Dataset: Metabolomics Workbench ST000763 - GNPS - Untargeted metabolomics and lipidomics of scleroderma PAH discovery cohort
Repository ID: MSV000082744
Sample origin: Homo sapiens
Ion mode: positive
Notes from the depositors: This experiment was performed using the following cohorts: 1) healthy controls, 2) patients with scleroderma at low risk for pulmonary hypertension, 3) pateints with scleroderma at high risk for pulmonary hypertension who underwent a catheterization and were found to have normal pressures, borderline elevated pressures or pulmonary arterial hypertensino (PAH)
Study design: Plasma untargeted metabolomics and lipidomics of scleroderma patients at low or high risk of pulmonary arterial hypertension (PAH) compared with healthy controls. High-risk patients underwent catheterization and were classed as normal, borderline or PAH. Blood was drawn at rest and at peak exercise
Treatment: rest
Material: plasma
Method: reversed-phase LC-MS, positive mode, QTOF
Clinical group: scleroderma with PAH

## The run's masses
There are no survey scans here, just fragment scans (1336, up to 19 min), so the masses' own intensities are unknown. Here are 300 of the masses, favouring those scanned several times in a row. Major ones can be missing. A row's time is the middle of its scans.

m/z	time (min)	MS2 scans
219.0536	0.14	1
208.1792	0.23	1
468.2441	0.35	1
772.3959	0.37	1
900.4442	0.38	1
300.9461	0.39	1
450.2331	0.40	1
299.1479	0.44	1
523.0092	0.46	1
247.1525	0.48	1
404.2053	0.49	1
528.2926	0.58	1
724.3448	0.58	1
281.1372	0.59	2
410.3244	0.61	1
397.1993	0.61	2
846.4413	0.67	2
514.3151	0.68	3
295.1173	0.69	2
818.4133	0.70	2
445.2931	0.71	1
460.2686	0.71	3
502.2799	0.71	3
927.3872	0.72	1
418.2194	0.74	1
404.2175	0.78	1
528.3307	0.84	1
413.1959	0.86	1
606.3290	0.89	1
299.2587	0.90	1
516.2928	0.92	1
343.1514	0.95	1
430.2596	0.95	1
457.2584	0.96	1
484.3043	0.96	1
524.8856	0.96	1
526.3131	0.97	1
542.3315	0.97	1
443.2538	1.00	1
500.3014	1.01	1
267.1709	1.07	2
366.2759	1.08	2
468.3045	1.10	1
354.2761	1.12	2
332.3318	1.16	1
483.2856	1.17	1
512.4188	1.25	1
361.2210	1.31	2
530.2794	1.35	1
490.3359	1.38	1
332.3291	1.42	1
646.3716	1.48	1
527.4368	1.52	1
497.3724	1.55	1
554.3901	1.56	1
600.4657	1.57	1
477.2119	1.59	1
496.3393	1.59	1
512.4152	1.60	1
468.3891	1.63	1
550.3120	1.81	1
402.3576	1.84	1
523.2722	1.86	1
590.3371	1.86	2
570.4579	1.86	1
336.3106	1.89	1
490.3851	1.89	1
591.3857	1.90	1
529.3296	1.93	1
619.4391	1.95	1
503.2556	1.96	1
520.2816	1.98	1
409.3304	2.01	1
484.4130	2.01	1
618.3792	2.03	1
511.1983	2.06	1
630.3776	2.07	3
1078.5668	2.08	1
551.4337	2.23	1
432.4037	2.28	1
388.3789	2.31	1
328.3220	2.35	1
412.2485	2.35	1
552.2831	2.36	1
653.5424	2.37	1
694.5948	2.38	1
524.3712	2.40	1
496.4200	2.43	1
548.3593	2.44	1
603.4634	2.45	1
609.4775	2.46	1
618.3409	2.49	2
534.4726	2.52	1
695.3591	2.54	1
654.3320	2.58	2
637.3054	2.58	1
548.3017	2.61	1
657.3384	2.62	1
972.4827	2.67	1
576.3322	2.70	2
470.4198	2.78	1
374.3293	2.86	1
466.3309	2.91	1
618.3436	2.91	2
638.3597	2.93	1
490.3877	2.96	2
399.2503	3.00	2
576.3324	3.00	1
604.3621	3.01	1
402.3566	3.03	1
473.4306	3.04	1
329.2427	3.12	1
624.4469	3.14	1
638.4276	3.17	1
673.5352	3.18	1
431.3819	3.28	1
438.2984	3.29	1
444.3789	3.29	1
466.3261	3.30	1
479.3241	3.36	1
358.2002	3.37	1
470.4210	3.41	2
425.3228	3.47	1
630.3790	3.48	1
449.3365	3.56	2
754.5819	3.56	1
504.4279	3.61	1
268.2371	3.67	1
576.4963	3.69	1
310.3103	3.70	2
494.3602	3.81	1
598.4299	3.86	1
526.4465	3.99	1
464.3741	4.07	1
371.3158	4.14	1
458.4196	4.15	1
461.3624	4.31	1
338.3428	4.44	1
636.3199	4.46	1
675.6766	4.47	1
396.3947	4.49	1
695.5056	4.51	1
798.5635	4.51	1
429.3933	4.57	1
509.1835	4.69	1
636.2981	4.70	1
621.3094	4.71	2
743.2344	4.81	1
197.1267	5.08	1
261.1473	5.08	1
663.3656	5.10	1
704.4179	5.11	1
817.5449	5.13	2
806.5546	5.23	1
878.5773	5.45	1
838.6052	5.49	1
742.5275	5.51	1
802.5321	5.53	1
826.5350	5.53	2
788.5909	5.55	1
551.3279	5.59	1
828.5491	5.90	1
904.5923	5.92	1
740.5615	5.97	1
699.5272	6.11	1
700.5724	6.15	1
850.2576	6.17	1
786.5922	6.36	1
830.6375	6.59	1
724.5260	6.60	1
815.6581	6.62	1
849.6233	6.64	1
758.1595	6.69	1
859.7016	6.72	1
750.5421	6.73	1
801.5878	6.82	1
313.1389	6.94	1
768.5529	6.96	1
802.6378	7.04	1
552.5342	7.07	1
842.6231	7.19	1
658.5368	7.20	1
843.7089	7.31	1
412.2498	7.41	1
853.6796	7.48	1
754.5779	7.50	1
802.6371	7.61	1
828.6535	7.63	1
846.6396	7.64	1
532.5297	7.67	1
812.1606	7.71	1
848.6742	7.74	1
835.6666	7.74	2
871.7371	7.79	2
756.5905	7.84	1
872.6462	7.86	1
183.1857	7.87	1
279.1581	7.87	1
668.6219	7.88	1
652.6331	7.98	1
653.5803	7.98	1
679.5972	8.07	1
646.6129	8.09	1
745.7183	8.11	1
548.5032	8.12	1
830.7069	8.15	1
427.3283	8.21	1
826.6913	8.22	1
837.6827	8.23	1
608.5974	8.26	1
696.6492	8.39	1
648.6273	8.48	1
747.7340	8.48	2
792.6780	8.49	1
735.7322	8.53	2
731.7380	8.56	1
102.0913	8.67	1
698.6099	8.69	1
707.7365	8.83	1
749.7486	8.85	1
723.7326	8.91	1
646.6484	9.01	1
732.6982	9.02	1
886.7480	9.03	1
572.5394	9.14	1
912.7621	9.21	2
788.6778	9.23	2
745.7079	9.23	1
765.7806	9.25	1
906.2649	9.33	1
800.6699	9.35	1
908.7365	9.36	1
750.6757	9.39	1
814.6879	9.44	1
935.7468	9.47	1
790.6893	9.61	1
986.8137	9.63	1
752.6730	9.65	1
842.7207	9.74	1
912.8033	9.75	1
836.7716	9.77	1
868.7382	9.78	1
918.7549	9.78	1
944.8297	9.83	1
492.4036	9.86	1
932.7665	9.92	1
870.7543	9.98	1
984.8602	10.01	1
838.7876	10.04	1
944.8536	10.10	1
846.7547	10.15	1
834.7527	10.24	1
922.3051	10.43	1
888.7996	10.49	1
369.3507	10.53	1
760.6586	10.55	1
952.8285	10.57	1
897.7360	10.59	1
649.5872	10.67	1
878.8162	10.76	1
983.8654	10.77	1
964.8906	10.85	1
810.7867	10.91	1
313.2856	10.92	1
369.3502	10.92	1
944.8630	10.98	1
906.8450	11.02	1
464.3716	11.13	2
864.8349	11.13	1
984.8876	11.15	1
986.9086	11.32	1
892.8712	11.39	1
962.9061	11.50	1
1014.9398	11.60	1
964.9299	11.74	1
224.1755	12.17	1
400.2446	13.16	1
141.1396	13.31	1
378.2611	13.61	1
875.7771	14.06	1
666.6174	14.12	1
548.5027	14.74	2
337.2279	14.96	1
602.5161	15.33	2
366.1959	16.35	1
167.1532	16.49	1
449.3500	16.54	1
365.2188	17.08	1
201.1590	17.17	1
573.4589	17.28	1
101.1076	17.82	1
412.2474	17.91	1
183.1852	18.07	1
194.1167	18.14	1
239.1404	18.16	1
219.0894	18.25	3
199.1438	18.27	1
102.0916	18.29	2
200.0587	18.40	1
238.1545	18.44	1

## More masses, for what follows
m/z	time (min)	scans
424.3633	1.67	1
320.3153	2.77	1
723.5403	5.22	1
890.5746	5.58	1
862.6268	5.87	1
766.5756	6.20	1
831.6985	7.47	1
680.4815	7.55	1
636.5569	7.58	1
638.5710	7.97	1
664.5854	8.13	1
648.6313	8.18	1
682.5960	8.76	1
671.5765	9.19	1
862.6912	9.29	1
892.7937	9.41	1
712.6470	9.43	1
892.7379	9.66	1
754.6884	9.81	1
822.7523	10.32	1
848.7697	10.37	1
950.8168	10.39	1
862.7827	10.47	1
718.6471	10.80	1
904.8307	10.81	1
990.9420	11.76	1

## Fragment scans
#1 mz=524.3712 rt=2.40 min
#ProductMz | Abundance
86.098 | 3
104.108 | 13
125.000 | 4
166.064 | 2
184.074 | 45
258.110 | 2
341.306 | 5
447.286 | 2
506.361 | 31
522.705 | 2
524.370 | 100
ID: Lipid: LPC 18:0 (C26H54NO7P, [M+H]+).
Fragment ions:
86.098 C5H12N+
104.108 C5H14NO+
125.000 C2H6O4P+
184.074 C5H15NO4P+
258.110 C8H21NO6P+
341.306 C21H41O3+
447.286 C23H44O6P+
506.361 C26H53NO6P+
524.370 C26H55NO7P+ precursor

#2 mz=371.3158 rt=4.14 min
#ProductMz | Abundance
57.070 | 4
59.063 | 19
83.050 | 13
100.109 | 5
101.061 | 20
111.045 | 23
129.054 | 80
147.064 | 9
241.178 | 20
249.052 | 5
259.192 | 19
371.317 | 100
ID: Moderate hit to Di(2-ethylhexyl) adipate, CCCCC(CC)COC(=O)CCCCC(=O)OCC(CC)CCCC; C22H42O4 as [M+H]+. The formula is firmer than the structure.
Fragment ions:
57.070 C4H9+
83.050 C5H7O+
101.061 C5H9O2+
111.045 C6H7O2+
129.054 C6H9O3+
259.192 C14H27O4+
371.317 C22H43O4+ precursor

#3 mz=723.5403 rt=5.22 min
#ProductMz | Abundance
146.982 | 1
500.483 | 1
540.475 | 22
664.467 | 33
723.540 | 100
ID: Tentatively the lipid SM 34:2;O2 (C39H77N2O6P, [M+Na]+). Confidence 0.55.
Fragment ions:
664.467 C36H68NNaO6P+
723.540 C39H77N2NaO6P+ precursor

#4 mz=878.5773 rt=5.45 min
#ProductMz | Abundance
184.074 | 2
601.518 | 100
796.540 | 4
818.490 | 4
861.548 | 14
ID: [M+NH4]+ of PI 36:3, C45H81O13P (rule-based lipid annotation).
Fragment ions:
601.518 C39H69O4+
796.540 C40H79NO12P+
861.548 C45H82O13P+

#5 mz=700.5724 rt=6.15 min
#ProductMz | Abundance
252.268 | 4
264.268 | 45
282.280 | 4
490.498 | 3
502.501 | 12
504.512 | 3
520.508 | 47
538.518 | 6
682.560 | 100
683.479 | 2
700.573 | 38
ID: Lipid: HexCer 18:1;O2/16:0 (C40H77NO8, [M+H]+). Double-bond positions are not determined.
Fragment ions:
264.268 C18H34N+
282.280 C18H36NO+
502.501 C34H64NO+
520.508 C34H66NO2+
538.518 C34H68NO3+
682.560 C40H76NO7+
700.573 C40H78NO8+ precursor

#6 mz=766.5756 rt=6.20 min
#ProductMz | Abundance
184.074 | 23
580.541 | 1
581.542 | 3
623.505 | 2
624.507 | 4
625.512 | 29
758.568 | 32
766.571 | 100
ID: Lipid: PC O-36:5 (C44H80NO7P, [M+H]+).
Fragment ions:
184.074 C5H15NO4P+
766.571 C44H81NO7P+ precursor

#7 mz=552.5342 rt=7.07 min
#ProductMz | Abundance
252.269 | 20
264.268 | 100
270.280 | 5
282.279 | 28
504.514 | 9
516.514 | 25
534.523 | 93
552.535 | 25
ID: Cer 18:1;O2/17:0, C35H69NO3, [M+H]+; ceramide by its class-specific fragments.
Fragment ions:
252.269 C17H34N+
264.268 C18H34N+
270.280 C17H36NO+
282.279 C18H36NO+
504.514 C34H66NO+
516.514 C35H66NO+
534.523 C35H68NO2+
552.535 C35H70NO3+ precursor

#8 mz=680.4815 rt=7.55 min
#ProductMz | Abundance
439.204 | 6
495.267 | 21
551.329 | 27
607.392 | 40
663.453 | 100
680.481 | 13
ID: Likely Tris(2,4-di-tert-butylphenyl)phosphate, CC(C)(C)c1ccc(OP(=O)(Oc2ccc(C(C)(C)C)cc2C(C)(C)C)Oc2ccc(C(C)(C)C)cc2C(C)(C)C)c(C(C)(C)C)c1 (C42H63O4P, [M+NH4]+). Confidence 0.73. Class: Organic phosphoric acids and derivatives.
Candidates for C42H63O4P [M+NH4]+, with the chance of each:
Tris(2,4-di-tert-butylphenyl)phosphate, CC(C)(C)c1ccc(OP(=O)(Oc2ccc(C(C)(C)C)cc2C(C)(C)C)Oc2ccc(C(C)(C)C)cc2C(C)(C)C)c(C(C)(C)C)c1 0.73
tris(3,5-ditert-butylphenyl) phosphate, CC(C)(C)c1cc(OP(=O)(Oc2cc(C(C)(C)C)cc(C(C)(C)C)c2)Oc2cc(C(C)(C)C)cc(C(C)(C)C)c2)cc(C(C)(C)C)c1 0.04
not listed 0.23
Fragment ions:
439.204 C26H32O4P+
495.267 C30H40O4P+
551.329 C34H48O4P+
607.392 C38H56O4P+
663.453 C42H64O4P+
680.481 C42H67NO4P+ precursor

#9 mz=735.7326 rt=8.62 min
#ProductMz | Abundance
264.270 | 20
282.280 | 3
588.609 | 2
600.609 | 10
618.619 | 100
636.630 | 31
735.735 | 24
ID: Tentatively the lipid Cer 47:2;O2 (C47H91NO3, [M+NH4]+). Confidence 0.69.
Fragment ions:
264.270 C18H34N+
618.619 C41H80NO2+
636.630 C41H82NO3+
735.735 C47H95N2O3+ precursor

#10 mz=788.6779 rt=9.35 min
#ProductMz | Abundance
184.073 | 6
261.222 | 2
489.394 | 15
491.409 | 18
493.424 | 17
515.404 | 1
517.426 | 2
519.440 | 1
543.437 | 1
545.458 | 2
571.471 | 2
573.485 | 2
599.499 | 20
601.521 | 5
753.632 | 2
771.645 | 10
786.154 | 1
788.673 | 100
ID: triacylglycerol; TG 46:4; C49H86O6; [M+NH4]+.
Fragment ions:
261.222 C18H29O+
489.394 C31H53O4+
491.409 C31H55O4+
493.424 C31H57O4+
517.426 C33H57O4+
519.440 C33H59O4+
545.458 C35H61O4+
571.471 C37H63O4+
573.485 C37H65O4+
601.521 C39H69O4+
788.673 C49H90NO6+ precursor

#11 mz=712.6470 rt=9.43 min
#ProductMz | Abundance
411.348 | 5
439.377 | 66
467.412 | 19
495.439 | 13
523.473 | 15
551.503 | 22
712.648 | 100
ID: triacylglycerol; TG 40:0; C43H82O6; [M+NH4]+.
Fragment ions:
411.348 C25H47O4+
439.377 C27H51O4+
467.412 C29H55O4+
495.439 C31H59O4+
523.473 C33H63O4+
551.503 C35H67O4+
712.648 C43H86NO6+ precursor

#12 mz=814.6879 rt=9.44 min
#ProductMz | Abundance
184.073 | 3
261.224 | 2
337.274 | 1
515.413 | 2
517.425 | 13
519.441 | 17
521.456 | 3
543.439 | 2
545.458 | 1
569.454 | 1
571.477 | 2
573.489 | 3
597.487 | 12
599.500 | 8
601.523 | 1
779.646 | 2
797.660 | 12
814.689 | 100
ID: Level 3: TG 48:5 | C51H88O6 | [M+NH4]+.
Fragment ions:
337.274 C21H37O3+
515.413 C33H55O4+
517.425 C33H57O4+
519.441 C33H59O4+
521.456 C33H61O4+
543.439 C35H59O4+
545.458 C35H61O4+
569.454 C37H61O4+
571.477 C37H63O4+
573.489 C37H65O4+
597.487 C39H65O4+
601.523 C39H69O4+
814.689 C51H92NO6+ precursor

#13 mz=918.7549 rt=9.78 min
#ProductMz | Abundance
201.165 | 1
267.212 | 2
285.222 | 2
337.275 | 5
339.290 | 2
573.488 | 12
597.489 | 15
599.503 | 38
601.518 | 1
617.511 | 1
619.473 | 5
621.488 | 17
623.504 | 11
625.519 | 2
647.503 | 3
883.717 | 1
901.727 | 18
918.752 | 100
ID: [M+NH4]+ of TG 56:9, C59H96O6 (rule-based lipid annotation).
Fragment ions:
267.212 C20H27+
285.222 C20H29O+
337.275 C21H37O3+
339.290 C21H39O3+
573.488 C37H65O4+
597.489 C39H65O4+
599.503 C39H67O4+
619.473 C41H63O4+
621.488 C41H65O4+
623.504 C41H67O4+
625.519 C41H69O4+
647.503 C43H67O4+
901.727 C59H97O6+
918.752 C59H100NO6+ precursor

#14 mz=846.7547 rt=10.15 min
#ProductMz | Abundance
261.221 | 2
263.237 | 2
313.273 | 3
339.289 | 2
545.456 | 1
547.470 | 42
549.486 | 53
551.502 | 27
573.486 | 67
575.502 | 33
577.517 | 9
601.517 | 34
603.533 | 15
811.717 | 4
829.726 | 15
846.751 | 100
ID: Lipid: TG 50:3 (C53H96O6, [M+NH4]+).
Fragment ions:
547.470 C35H63O4+
549.486 C35H65O4+
551.502 C35H67O4+
573.486 C37H65O4+
575.502 C37H67O4+
577.517 C37H69O4+
601.517 C39H69O4+
603.533 C39H71O4+
811.717 C53H95O5+
829.726 C53H97O6+
846.751 C53H100NO6+ precursor

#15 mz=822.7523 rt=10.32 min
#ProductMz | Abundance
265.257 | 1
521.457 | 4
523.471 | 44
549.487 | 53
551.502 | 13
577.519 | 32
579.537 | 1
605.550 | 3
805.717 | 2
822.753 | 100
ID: triacylglycerol; TG 48:1; C51H96O6; [M+NH4]+. Only the total of carbons and double bonds is known.
Fragment ions:
521.457 C33H61O4+
523.471 C33H63O4+
549.487 C35H65O4+
551.502 C35H67O4+
577.519 C37H69O4+
605.550 C39H73O4+
822.753 C51H100NO6+ precursor

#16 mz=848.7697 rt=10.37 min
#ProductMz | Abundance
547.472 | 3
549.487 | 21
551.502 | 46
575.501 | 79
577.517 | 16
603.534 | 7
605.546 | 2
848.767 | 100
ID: Lipid: TG 50:2 (C53H98O6, [M+NH4]+).
Fragment ions:
549.487 C35H65O4+
551.502 C35H67O4+
575.501 C37H67O4+
577.517 C37H69O4+
603.534 C39H71O4+
848.767 C53H102NO6+ precursor

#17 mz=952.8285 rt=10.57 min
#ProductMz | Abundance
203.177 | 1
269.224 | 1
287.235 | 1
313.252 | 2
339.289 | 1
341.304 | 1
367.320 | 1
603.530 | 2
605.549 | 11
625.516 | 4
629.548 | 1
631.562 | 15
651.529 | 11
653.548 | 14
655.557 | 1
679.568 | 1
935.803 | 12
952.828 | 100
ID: Lipid: TG 58:6 (C61H106O6, [M+NH4]+). Sum composition; the individual chains are not resolved.
Fragment ions:
313.252 C22H33O+
339.289 C21H39O3+
341.304 C21H41O3+
367.320 C23H43O3+
605.549 C39H73O4+
625.516 C41H69O4+
629.548 C41H73O4+
653.548 C43H73O4+
679.568 C45H75O4+
935.803 C61H107O6+
952.828 C61H110NO6+ precursor

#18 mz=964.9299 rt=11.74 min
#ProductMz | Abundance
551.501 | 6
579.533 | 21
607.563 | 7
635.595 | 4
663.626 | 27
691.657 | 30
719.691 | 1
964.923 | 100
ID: triacylglycerol; TG 58:0; C61H118O6; [M+NH4]+.
Fragment ions:
551.501 C35H67O4+
579.533 C37H71O4+
607.563 C39H75O4+
635.595 C41H79O4+
663.626 C43H83O4+
691.657 C45H87O4+
964.923 C61H122NO6+ precursor

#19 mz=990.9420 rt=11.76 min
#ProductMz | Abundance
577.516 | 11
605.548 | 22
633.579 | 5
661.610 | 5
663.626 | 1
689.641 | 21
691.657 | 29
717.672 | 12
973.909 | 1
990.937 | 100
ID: [M+NH4]+ of TG 60:1, C63H120O6 (rule-based lipid annotation).
Fragment ions:
577.516 C37H69O4+
605.548 C39H73O4+
633.579 C41H77O4+
661.610 C43H81O4+
689.641 C45H85O4+
691.657 C45H87O4+
717.672 C47H89O4+
990.937 C63H124NO6+ precursor

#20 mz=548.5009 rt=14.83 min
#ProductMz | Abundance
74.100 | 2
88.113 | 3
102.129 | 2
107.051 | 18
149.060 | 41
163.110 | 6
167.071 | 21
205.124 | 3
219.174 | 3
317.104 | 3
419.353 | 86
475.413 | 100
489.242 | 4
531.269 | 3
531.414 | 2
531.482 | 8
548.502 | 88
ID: Likely Irganox 1076, CCCCCCCCCCCCCCCCCCOC(=O)CCc1cc(C(C)(C)C)c(O)c(C(C)(C)C)c1 or a close isomer (C35H62O3, [M+NH4]+). Confidence 0.87. Class: Fatty Acyls.
Candidates for C35H62O3 [M+NH4]+, with the chance of each:
Irganox 1076, CCCCCCCCCCCCCCCCCCOC(=O)CCc1cc(C(C)(C)C)c(O)c(C(C)(C)C)c1 0.45
octadecyl 3-(2,3-ditert-butyl-4-hydroxyphenyl)propanoate, CCCCCCCCCCCCCCCCCCOC(=O)CCc1ccc(O)c(C(C)(C)C)c1C(C)(C)C 0.03
not listed 0.52
Fragment ions:
149.060 C9H9O2+
167.071 C9H11O3+
419.353 C27H47O3+
475.413 C31H55O3+
531.482 C35H63O3+
548.502 C35H66NO3+ precursor

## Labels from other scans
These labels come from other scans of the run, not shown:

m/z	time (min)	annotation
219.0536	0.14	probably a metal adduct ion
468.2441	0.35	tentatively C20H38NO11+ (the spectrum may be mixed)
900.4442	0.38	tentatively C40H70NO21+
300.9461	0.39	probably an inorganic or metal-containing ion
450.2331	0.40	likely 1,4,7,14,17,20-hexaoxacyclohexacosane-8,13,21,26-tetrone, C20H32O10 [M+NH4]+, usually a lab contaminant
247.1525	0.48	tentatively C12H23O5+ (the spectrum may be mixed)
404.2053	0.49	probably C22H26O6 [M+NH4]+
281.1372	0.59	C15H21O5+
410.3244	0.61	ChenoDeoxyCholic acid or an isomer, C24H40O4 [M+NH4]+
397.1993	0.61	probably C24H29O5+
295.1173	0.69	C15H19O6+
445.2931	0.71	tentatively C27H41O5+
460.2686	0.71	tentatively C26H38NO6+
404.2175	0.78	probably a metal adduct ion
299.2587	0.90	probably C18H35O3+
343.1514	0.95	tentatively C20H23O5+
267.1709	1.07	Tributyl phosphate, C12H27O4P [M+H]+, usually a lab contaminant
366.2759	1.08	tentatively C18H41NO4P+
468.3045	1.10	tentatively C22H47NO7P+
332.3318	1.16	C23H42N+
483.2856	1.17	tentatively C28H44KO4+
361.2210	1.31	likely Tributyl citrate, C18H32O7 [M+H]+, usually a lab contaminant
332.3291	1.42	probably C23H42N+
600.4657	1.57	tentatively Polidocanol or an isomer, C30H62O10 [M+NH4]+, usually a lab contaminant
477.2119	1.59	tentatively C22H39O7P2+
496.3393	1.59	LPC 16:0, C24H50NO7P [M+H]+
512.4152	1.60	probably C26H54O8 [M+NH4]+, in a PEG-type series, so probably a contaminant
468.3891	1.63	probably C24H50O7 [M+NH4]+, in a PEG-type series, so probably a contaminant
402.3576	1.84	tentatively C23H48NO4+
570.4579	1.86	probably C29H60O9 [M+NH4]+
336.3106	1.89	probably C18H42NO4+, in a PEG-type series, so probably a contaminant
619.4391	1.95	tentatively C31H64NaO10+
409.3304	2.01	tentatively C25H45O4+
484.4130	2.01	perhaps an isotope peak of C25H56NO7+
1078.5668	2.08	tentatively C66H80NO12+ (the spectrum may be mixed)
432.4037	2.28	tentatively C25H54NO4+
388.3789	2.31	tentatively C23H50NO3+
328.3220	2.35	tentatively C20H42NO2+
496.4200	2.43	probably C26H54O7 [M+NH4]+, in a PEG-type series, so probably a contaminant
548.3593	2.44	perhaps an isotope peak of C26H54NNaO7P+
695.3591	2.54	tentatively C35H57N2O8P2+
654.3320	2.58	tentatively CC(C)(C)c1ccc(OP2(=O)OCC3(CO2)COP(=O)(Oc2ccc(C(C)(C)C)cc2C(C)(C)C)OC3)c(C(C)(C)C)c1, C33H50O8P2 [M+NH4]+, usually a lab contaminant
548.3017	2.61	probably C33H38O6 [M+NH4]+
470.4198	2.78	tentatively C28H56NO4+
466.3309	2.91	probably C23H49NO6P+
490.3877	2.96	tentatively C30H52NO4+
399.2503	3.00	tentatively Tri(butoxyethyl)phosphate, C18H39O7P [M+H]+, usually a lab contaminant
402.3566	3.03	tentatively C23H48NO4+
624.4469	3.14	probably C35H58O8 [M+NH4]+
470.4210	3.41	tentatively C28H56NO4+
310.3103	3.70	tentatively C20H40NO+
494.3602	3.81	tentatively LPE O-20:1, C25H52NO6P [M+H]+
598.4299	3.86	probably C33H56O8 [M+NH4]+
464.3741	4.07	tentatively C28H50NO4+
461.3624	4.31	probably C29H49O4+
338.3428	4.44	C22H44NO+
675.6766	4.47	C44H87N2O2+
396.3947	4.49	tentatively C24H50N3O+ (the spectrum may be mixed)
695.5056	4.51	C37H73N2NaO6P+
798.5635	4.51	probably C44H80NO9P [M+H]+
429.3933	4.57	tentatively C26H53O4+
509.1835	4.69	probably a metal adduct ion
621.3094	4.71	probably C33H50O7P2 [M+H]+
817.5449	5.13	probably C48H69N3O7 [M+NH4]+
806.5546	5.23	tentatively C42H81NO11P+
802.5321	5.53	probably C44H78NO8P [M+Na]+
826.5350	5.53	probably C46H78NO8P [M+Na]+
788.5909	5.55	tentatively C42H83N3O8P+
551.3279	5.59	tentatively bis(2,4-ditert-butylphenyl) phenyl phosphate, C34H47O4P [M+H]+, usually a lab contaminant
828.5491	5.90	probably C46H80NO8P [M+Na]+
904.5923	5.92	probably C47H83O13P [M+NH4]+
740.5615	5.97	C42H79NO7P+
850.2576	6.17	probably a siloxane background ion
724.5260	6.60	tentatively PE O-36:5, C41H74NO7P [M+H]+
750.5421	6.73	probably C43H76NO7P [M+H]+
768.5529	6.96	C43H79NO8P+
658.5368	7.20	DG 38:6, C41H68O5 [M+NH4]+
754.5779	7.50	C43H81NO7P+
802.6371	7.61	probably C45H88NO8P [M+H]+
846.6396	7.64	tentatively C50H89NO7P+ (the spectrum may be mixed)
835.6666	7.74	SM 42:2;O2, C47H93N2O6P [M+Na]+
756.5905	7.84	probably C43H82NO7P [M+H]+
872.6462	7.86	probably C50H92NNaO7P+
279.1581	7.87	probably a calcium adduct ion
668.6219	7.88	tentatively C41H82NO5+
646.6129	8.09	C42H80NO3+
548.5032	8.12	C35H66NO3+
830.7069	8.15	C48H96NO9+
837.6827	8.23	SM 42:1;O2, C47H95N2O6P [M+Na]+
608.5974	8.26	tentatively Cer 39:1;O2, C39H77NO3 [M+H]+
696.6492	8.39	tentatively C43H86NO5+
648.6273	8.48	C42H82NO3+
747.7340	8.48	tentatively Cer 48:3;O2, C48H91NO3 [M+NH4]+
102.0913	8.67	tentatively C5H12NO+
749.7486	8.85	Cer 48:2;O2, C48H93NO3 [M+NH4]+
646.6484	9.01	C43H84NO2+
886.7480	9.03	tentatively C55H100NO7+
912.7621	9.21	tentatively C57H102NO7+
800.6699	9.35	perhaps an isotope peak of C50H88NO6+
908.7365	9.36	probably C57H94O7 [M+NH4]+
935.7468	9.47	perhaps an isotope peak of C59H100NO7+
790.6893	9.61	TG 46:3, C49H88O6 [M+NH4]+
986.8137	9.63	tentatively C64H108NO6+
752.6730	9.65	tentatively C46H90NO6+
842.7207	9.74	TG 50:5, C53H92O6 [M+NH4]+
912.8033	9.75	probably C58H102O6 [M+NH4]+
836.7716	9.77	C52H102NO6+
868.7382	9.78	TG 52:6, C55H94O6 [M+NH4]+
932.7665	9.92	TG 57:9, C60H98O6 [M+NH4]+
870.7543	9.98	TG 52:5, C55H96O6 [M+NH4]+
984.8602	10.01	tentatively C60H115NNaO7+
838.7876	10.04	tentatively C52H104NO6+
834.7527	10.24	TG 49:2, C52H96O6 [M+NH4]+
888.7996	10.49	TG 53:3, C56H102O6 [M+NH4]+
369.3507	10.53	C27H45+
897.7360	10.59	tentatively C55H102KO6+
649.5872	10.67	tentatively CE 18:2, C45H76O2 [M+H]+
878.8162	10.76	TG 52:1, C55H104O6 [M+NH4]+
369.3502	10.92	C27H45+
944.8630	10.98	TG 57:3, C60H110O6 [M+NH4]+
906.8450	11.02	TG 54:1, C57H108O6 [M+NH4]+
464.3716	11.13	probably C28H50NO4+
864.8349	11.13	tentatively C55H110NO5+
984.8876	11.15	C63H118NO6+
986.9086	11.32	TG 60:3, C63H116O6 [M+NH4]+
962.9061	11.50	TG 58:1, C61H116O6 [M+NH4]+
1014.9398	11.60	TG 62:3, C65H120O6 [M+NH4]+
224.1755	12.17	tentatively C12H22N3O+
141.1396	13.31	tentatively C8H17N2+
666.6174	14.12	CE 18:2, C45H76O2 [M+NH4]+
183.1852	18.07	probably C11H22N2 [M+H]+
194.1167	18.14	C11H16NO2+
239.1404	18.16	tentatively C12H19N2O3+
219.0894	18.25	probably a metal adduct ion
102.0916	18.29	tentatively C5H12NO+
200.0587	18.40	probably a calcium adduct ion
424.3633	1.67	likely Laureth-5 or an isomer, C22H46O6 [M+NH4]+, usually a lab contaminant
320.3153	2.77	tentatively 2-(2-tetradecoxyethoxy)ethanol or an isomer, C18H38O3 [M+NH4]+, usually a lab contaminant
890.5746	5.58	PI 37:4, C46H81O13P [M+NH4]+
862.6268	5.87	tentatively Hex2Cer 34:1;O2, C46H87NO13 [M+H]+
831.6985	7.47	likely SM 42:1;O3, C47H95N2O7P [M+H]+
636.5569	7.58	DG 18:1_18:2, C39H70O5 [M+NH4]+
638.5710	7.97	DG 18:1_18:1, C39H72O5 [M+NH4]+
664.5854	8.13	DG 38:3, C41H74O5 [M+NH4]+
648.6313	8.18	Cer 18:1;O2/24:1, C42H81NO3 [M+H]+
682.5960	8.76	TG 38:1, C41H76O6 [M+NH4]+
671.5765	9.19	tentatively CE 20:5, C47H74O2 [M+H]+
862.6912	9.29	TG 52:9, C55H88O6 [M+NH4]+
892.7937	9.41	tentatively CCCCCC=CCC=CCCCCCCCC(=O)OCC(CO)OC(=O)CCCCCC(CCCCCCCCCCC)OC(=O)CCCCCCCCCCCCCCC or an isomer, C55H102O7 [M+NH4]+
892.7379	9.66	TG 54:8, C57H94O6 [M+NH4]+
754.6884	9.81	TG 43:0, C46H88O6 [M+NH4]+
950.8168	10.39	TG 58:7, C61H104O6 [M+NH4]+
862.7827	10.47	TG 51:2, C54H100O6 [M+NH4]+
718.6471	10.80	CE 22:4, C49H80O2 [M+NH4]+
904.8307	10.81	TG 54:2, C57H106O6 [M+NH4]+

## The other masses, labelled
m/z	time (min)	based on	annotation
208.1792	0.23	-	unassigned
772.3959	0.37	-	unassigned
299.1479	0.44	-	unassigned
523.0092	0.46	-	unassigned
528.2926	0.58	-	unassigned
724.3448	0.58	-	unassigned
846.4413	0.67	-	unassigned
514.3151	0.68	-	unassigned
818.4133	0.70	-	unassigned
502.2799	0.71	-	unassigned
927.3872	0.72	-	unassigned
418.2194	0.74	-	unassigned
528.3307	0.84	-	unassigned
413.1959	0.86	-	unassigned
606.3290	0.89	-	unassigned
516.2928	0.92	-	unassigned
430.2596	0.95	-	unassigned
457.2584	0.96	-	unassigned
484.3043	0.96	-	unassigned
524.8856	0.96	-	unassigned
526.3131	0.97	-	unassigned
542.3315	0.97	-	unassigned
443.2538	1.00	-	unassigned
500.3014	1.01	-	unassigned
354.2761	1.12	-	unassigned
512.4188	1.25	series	likely a PEG-type polymer or detergent, one of a series 44.026 Da apart in neutral mass
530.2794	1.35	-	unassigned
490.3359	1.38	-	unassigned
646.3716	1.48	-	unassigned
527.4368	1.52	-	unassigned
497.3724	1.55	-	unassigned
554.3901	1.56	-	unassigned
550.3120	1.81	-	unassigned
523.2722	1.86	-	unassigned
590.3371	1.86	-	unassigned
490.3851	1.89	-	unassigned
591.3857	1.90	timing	probably [M+K]+ of the molecule that gives 570.4579 (C29H60O9)
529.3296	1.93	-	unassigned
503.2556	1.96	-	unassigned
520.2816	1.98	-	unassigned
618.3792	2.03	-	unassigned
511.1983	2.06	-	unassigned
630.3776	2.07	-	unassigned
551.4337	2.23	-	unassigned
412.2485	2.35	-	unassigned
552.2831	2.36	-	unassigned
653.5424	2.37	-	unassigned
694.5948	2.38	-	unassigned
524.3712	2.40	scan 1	LPC 18:0, C26H54NO7P [M+H]+
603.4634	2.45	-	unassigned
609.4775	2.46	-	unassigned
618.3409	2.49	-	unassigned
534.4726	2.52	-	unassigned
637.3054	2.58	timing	probably [M+H]+ of the molecule that gives 654.3320 (C33H50O8P2), usually a lab contaminant
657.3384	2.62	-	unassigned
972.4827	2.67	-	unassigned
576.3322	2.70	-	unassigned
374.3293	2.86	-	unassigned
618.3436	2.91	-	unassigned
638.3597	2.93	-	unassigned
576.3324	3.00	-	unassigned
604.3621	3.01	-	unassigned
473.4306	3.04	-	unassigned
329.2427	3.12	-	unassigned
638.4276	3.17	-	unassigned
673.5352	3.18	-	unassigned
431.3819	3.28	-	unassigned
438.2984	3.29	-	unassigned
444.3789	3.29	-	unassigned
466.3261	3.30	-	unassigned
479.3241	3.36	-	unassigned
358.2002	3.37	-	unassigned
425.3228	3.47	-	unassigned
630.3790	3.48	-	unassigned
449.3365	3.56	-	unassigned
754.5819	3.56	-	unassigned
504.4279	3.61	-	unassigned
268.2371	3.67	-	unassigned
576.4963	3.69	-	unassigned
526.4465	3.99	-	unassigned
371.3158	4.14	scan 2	tentatively Di(2-ethylhexyl) adipate or an isomer, C22H42O4 [M+H]+, usually a lab contaminant
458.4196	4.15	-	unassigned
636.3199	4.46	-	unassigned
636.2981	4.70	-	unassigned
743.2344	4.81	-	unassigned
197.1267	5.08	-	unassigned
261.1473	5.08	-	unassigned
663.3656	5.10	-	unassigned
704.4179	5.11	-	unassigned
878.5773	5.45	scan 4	PI 36:3, C45H81O13P [M+NH4]+
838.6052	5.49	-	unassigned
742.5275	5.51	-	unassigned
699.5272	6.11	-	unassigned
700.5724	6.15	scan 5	HexCer 18:1;O2/16:0, C40H77NO8 [M+H]+
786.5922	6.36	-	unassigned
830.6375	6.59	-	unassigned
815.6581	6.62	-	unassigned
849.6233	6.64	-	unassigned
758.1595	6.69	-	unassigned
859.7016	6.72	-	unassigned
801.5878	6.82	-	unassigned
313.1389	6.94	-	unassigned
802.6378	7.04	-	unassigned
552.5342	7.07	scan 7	Cer 18:1;O2/17:0, C35H69NO3 [M+H]+
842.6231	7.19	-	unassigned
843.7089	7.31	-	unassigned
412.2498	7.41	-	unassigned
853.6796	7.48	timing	probably [M+Na]+ of the molecule that gives 831.6985 (likely SM 42:1;O3)
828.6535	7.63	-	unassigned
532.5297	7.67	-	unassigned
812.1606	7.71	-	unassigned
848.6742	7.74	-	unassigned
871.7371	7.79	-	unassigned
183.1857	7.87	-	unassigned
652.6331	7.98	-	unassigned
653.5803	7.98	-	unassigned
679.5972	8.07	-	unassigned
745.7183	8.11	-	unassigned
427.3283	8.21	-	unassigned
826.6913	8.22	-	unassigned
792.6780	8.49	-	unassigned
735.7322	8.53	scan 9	tentatively Cer 47:2;O2, C47H91NO3 [M+NH4]+
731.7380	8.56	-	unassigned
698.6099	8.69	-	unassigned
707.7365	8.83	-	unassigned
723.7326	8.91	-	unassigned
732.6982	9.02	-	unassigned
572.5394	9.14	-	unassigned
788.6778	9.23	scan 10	TG 46:4, C49H86O6 [M+NH4]+
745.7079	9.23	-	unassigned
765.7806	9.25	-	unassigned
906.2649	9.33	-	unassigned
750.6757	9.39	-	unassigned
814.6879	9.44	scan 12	TG 48:5, C51H88O6 [M+NH4]+
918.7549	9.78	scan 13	TG 56:9, C59H96O6 [M+NH4]+
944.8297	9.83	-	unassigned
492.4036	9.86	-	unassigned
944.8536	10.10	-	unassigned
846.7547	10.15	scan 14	TG 50:3, C53H96O6 [M+NH4]+
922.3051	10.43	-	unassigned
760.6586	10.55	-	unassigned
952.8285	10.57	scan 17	TG 58:6, C61H106O6 [M+NH4]+
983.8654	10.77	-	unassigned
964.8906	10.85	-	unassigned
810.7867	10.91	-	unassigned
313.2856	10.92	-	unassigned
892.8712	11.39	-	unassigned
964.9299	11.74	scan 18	TG 58:0, C61H118O6 [M+NH4]+
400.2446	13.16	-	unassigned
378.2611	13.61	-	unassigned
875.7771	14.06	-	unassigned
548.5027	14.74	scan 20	likely Irganox 1076 or an isomer, C35H62O3 [M+NH4]+, usually a lab contaminant
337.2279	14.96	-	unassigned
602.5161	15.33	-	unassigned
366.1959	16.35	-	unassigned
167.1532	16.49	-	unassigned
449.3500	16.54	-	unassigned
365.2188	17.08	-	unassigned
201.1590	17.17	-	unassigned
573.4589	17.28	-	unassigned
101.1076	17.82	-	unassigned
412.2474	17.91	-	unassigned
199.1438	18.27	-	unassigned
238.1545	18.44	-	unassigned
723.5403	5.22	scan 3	tentatively SM 34:2;O2, C39H77N2O6P [M+Na]+
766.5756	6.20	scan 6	PC O-36:5, C44H80NO7P [M+H]+
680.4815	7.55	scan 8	likely Tris(2,4-di-tert-butylphenyl)phosphate, C42H63O4P [M+NH4]+, usually a lab contaminant
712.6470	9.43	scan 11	TG 40:0, C43H82O6 [M+NH4]+
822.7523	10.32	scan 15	TG 48:1, C51H96O6 [M+NH4]+
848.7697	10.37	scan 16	TG 50:2, C53H98O6 [M+NH4]+
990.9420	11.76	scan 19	TG 60:1, C63H120O6 [M+NH4]+

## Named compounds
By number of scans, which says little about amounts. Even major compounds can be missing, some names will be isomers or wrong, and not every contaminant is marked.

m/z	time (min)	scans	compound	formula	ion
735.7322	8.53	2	tentatively Cer 47:2;O2	C47H91NO3	[M+NH4]+
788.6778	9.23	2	TG 46:4	C49H86O6	[M+NH4]+
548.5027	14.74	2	likely Irganox 1076 or an isomer, usually a lab contaminant	C35H62O3	[M+NH4]+
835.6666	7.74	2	SM 42:2;O2	C47H93N2O6P	[M+Na]+
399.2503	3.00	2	tentatively Tri(butoxyethyl)phosphate, usually a lab contaminant	C18H39O7P	[M+H]+
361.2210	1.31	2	likely Tributyl citrate, usually a lab contaminant	C18H32O7	[M+H]+
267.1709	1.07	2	Tributyl phosphate, usually a lab contaminant	C12H27O4P	[M+H]+
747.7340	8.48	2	tentatively Cer 48:3;O2	C48H91NO3	[M+NH4]+
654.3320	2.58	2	tentatively CC(C)(C)c1ccc(OP2(=O)OCC3(CO2)COP(=O)(Oc2ccc(C(C)(C)C)cc2C(C)(C)C)OC3)c(C(C)(C)C)c1, usually a lab contaminant	C33H50O8P2	[M+NH4]+
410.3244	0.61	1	ChenoDeoxyCholic acid or an isomer	C24H40O4	[M+NH4]+
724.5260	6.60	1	tentatively PE O-36:5	C41H74NO7P	[M+H]+
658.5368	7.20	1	DG 38:6	C41H68O5	[M+NH4]+
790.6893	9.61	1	TG 46:3	C49H88O6	[M+NH4]+
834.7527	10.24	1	TG 49:2	C52H96O6	[M+NH4]+
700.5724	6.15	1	HexCer 18:1;O2/16:0	C40H77NO8	[M+H]+
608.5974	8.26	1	tentatively Cer 39:1;O2	C39H77NO3	[M+H]+
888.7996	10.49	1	TG 53:3	C56H102O6	[M+NH4]+
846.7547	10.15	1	TG 50:3	C53H96O6	[M+NH4]+
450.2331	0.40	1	likely 1,4,7,14,17,20-hexaoxacyclohexacosane-8,13,21,26-tetrone, usually a lab contaminant	C20H32O10	[M+NH4]+
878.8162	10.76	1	TG 52:1	C55H104O6	[M+NH4]+
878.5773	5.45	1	PI 36:3	C45H81O13P	[M+NH4]+
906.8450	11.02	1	TG 54:1	C57H108O6	[M+NH4]+
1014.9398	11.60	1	TG 62:3	C65H120O6	[M+NH4]+
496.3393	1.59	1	LPC 16:0	C24H50NO7P	[M+H]+
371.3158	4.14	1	tentatively Di(2-ethylhexyl) adipate or an isomer, usually a lab contaminant	C22H42O4	[M+H]+
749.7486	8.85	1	Cer 48:2;O2	C48H93NO3	[M+NH4]+
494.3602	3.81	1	tentatively LPE O-20:1	C25H52NO6P	[M+H]+
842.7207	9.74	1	TG 50:5	C53H92O6	[M+NH4]+
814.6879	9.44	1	TG 48:5	C51H88O6	[M+NH4]+
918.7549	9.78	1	TG 56:9	C59H96O6	[M+NH4]+
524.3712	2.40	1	LPC 18:0	C26H54NO7P	[M+H]+
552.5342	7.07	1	Cer 18:1;O2/17:0	C35H69NO3	[M+H]+
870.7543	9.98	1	TG 52:5	C55H96O6	[M+NH4]+
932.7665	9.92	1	TG 57:9	C60H98O6	[M+NH4]+
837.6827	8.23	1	SM 42:1;O2	C47H95N2O6P	[M+Na]+
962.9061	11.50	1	TG 58:1	C61H116O6	[M+NH4]+
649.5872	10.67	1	tentatively CE 18:2	C45H76O2	[M+H]+
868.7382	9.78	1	TG 52:6	C55H94O6	[M+NH4]+
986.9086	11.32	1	TG 60:3	C63H116O6	[M+NH4]+
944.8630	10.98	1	TG 57:3	C60H110O6	[M+NH4]+
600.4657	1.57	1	tentatively Polidocanol or an isomer, usually a lab contaminant	C30H62O10	[M+NH4]+
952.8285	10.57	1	TG 58:6	C61H106O6	[M+NH4]+
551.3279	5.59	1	tentatively bis(2,4-ditert-butylphenyl) phenyl phosphate, usually a lab contaminant	C34H47O4P	[M+H]+
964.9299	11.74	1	TG 58:0	C61H118O6	[M+NH4]+
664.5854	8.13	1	DG 38:3	C41H74O5	[M+NH4]+
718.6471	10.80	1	CE 22:4	C49H80O2	[M+NH4]+
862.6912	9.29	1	TG 52:9	C55H88O6	[M+NH4]+
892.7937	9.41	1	tentatively CCCCCC=CCC=CCCCCCCCC(=O)OCC(CO)OC(=O)CCCCCC(CCCCCCCCCCC)OC(=O)CCCCCCCCCCCCCCC or an isomer	C55H102O7	[M+NH4]+
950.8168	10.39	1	TG 58:7	C61H104O6	[M+NH4]+
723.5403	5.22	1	tentatively SM 34:2;O2	C39H77N2O6P	[M+Na]+
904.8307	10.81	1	TG 54:2	C57H106O6	[M+NH4]+
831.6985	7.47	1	likely SM 42:1;O3	C47H95N2O7P	[M+H]+
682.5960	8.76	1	TG 38:1	C41H76O6	[M+NH4]+
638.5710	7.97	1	DG 18:1_18:1	C39H72O5	[M+NH4]+
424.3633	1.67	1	likely Laureth-5 or an isomer, usually a lab contaminant	C22H46O6	[M+NH4]+
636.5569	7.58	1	DG 18:1_18:2	C39H70O5	[M+NH4]+
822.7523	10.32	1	TG 48:1	C51H96O6	[M+NH4]+
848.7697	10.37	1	TG 50:2	C53H98O6	[M+NH4]+
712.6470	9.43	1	TG 40:0	C43H82O6	[M+NH4]+
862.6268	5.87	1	tentatively Hex2Cer 34:1;O2	C46H87NO13	[M+H]+
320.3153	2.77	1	tentatively 2-(2-tetradecoxyethoxy)ethanol or an isomer, usually a lab contaminant	C18H38O3	[M+NH4]+
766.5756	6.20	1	PC O-36:5	C44H80NO7P	[M+H]+
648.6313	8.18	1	Cer 18:1;O2/24:1	C42H81NO3	[M+H]+
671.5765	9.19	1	tentatively CE 20:5	C47H74O2	[M+H]+
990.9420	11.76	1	TG 60:1	C63H120O6	[M+NH4]+
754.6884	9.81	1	TG 43:0	C46H88O6	[M+NH4]+
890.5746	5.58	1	PI 37:4	C46H81O13P	[M+NH4]+
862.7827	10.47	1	TG 51:2	C54H100O6	[M+NH4]+
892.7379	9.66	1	TG 54:8	C57H94O6	[M+NH4]+
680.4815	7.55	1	likely Tris(2,4-di-tert-butylphenyl)phosphate, usually a lab contaminant	C42H63O4P	[M+NH4]+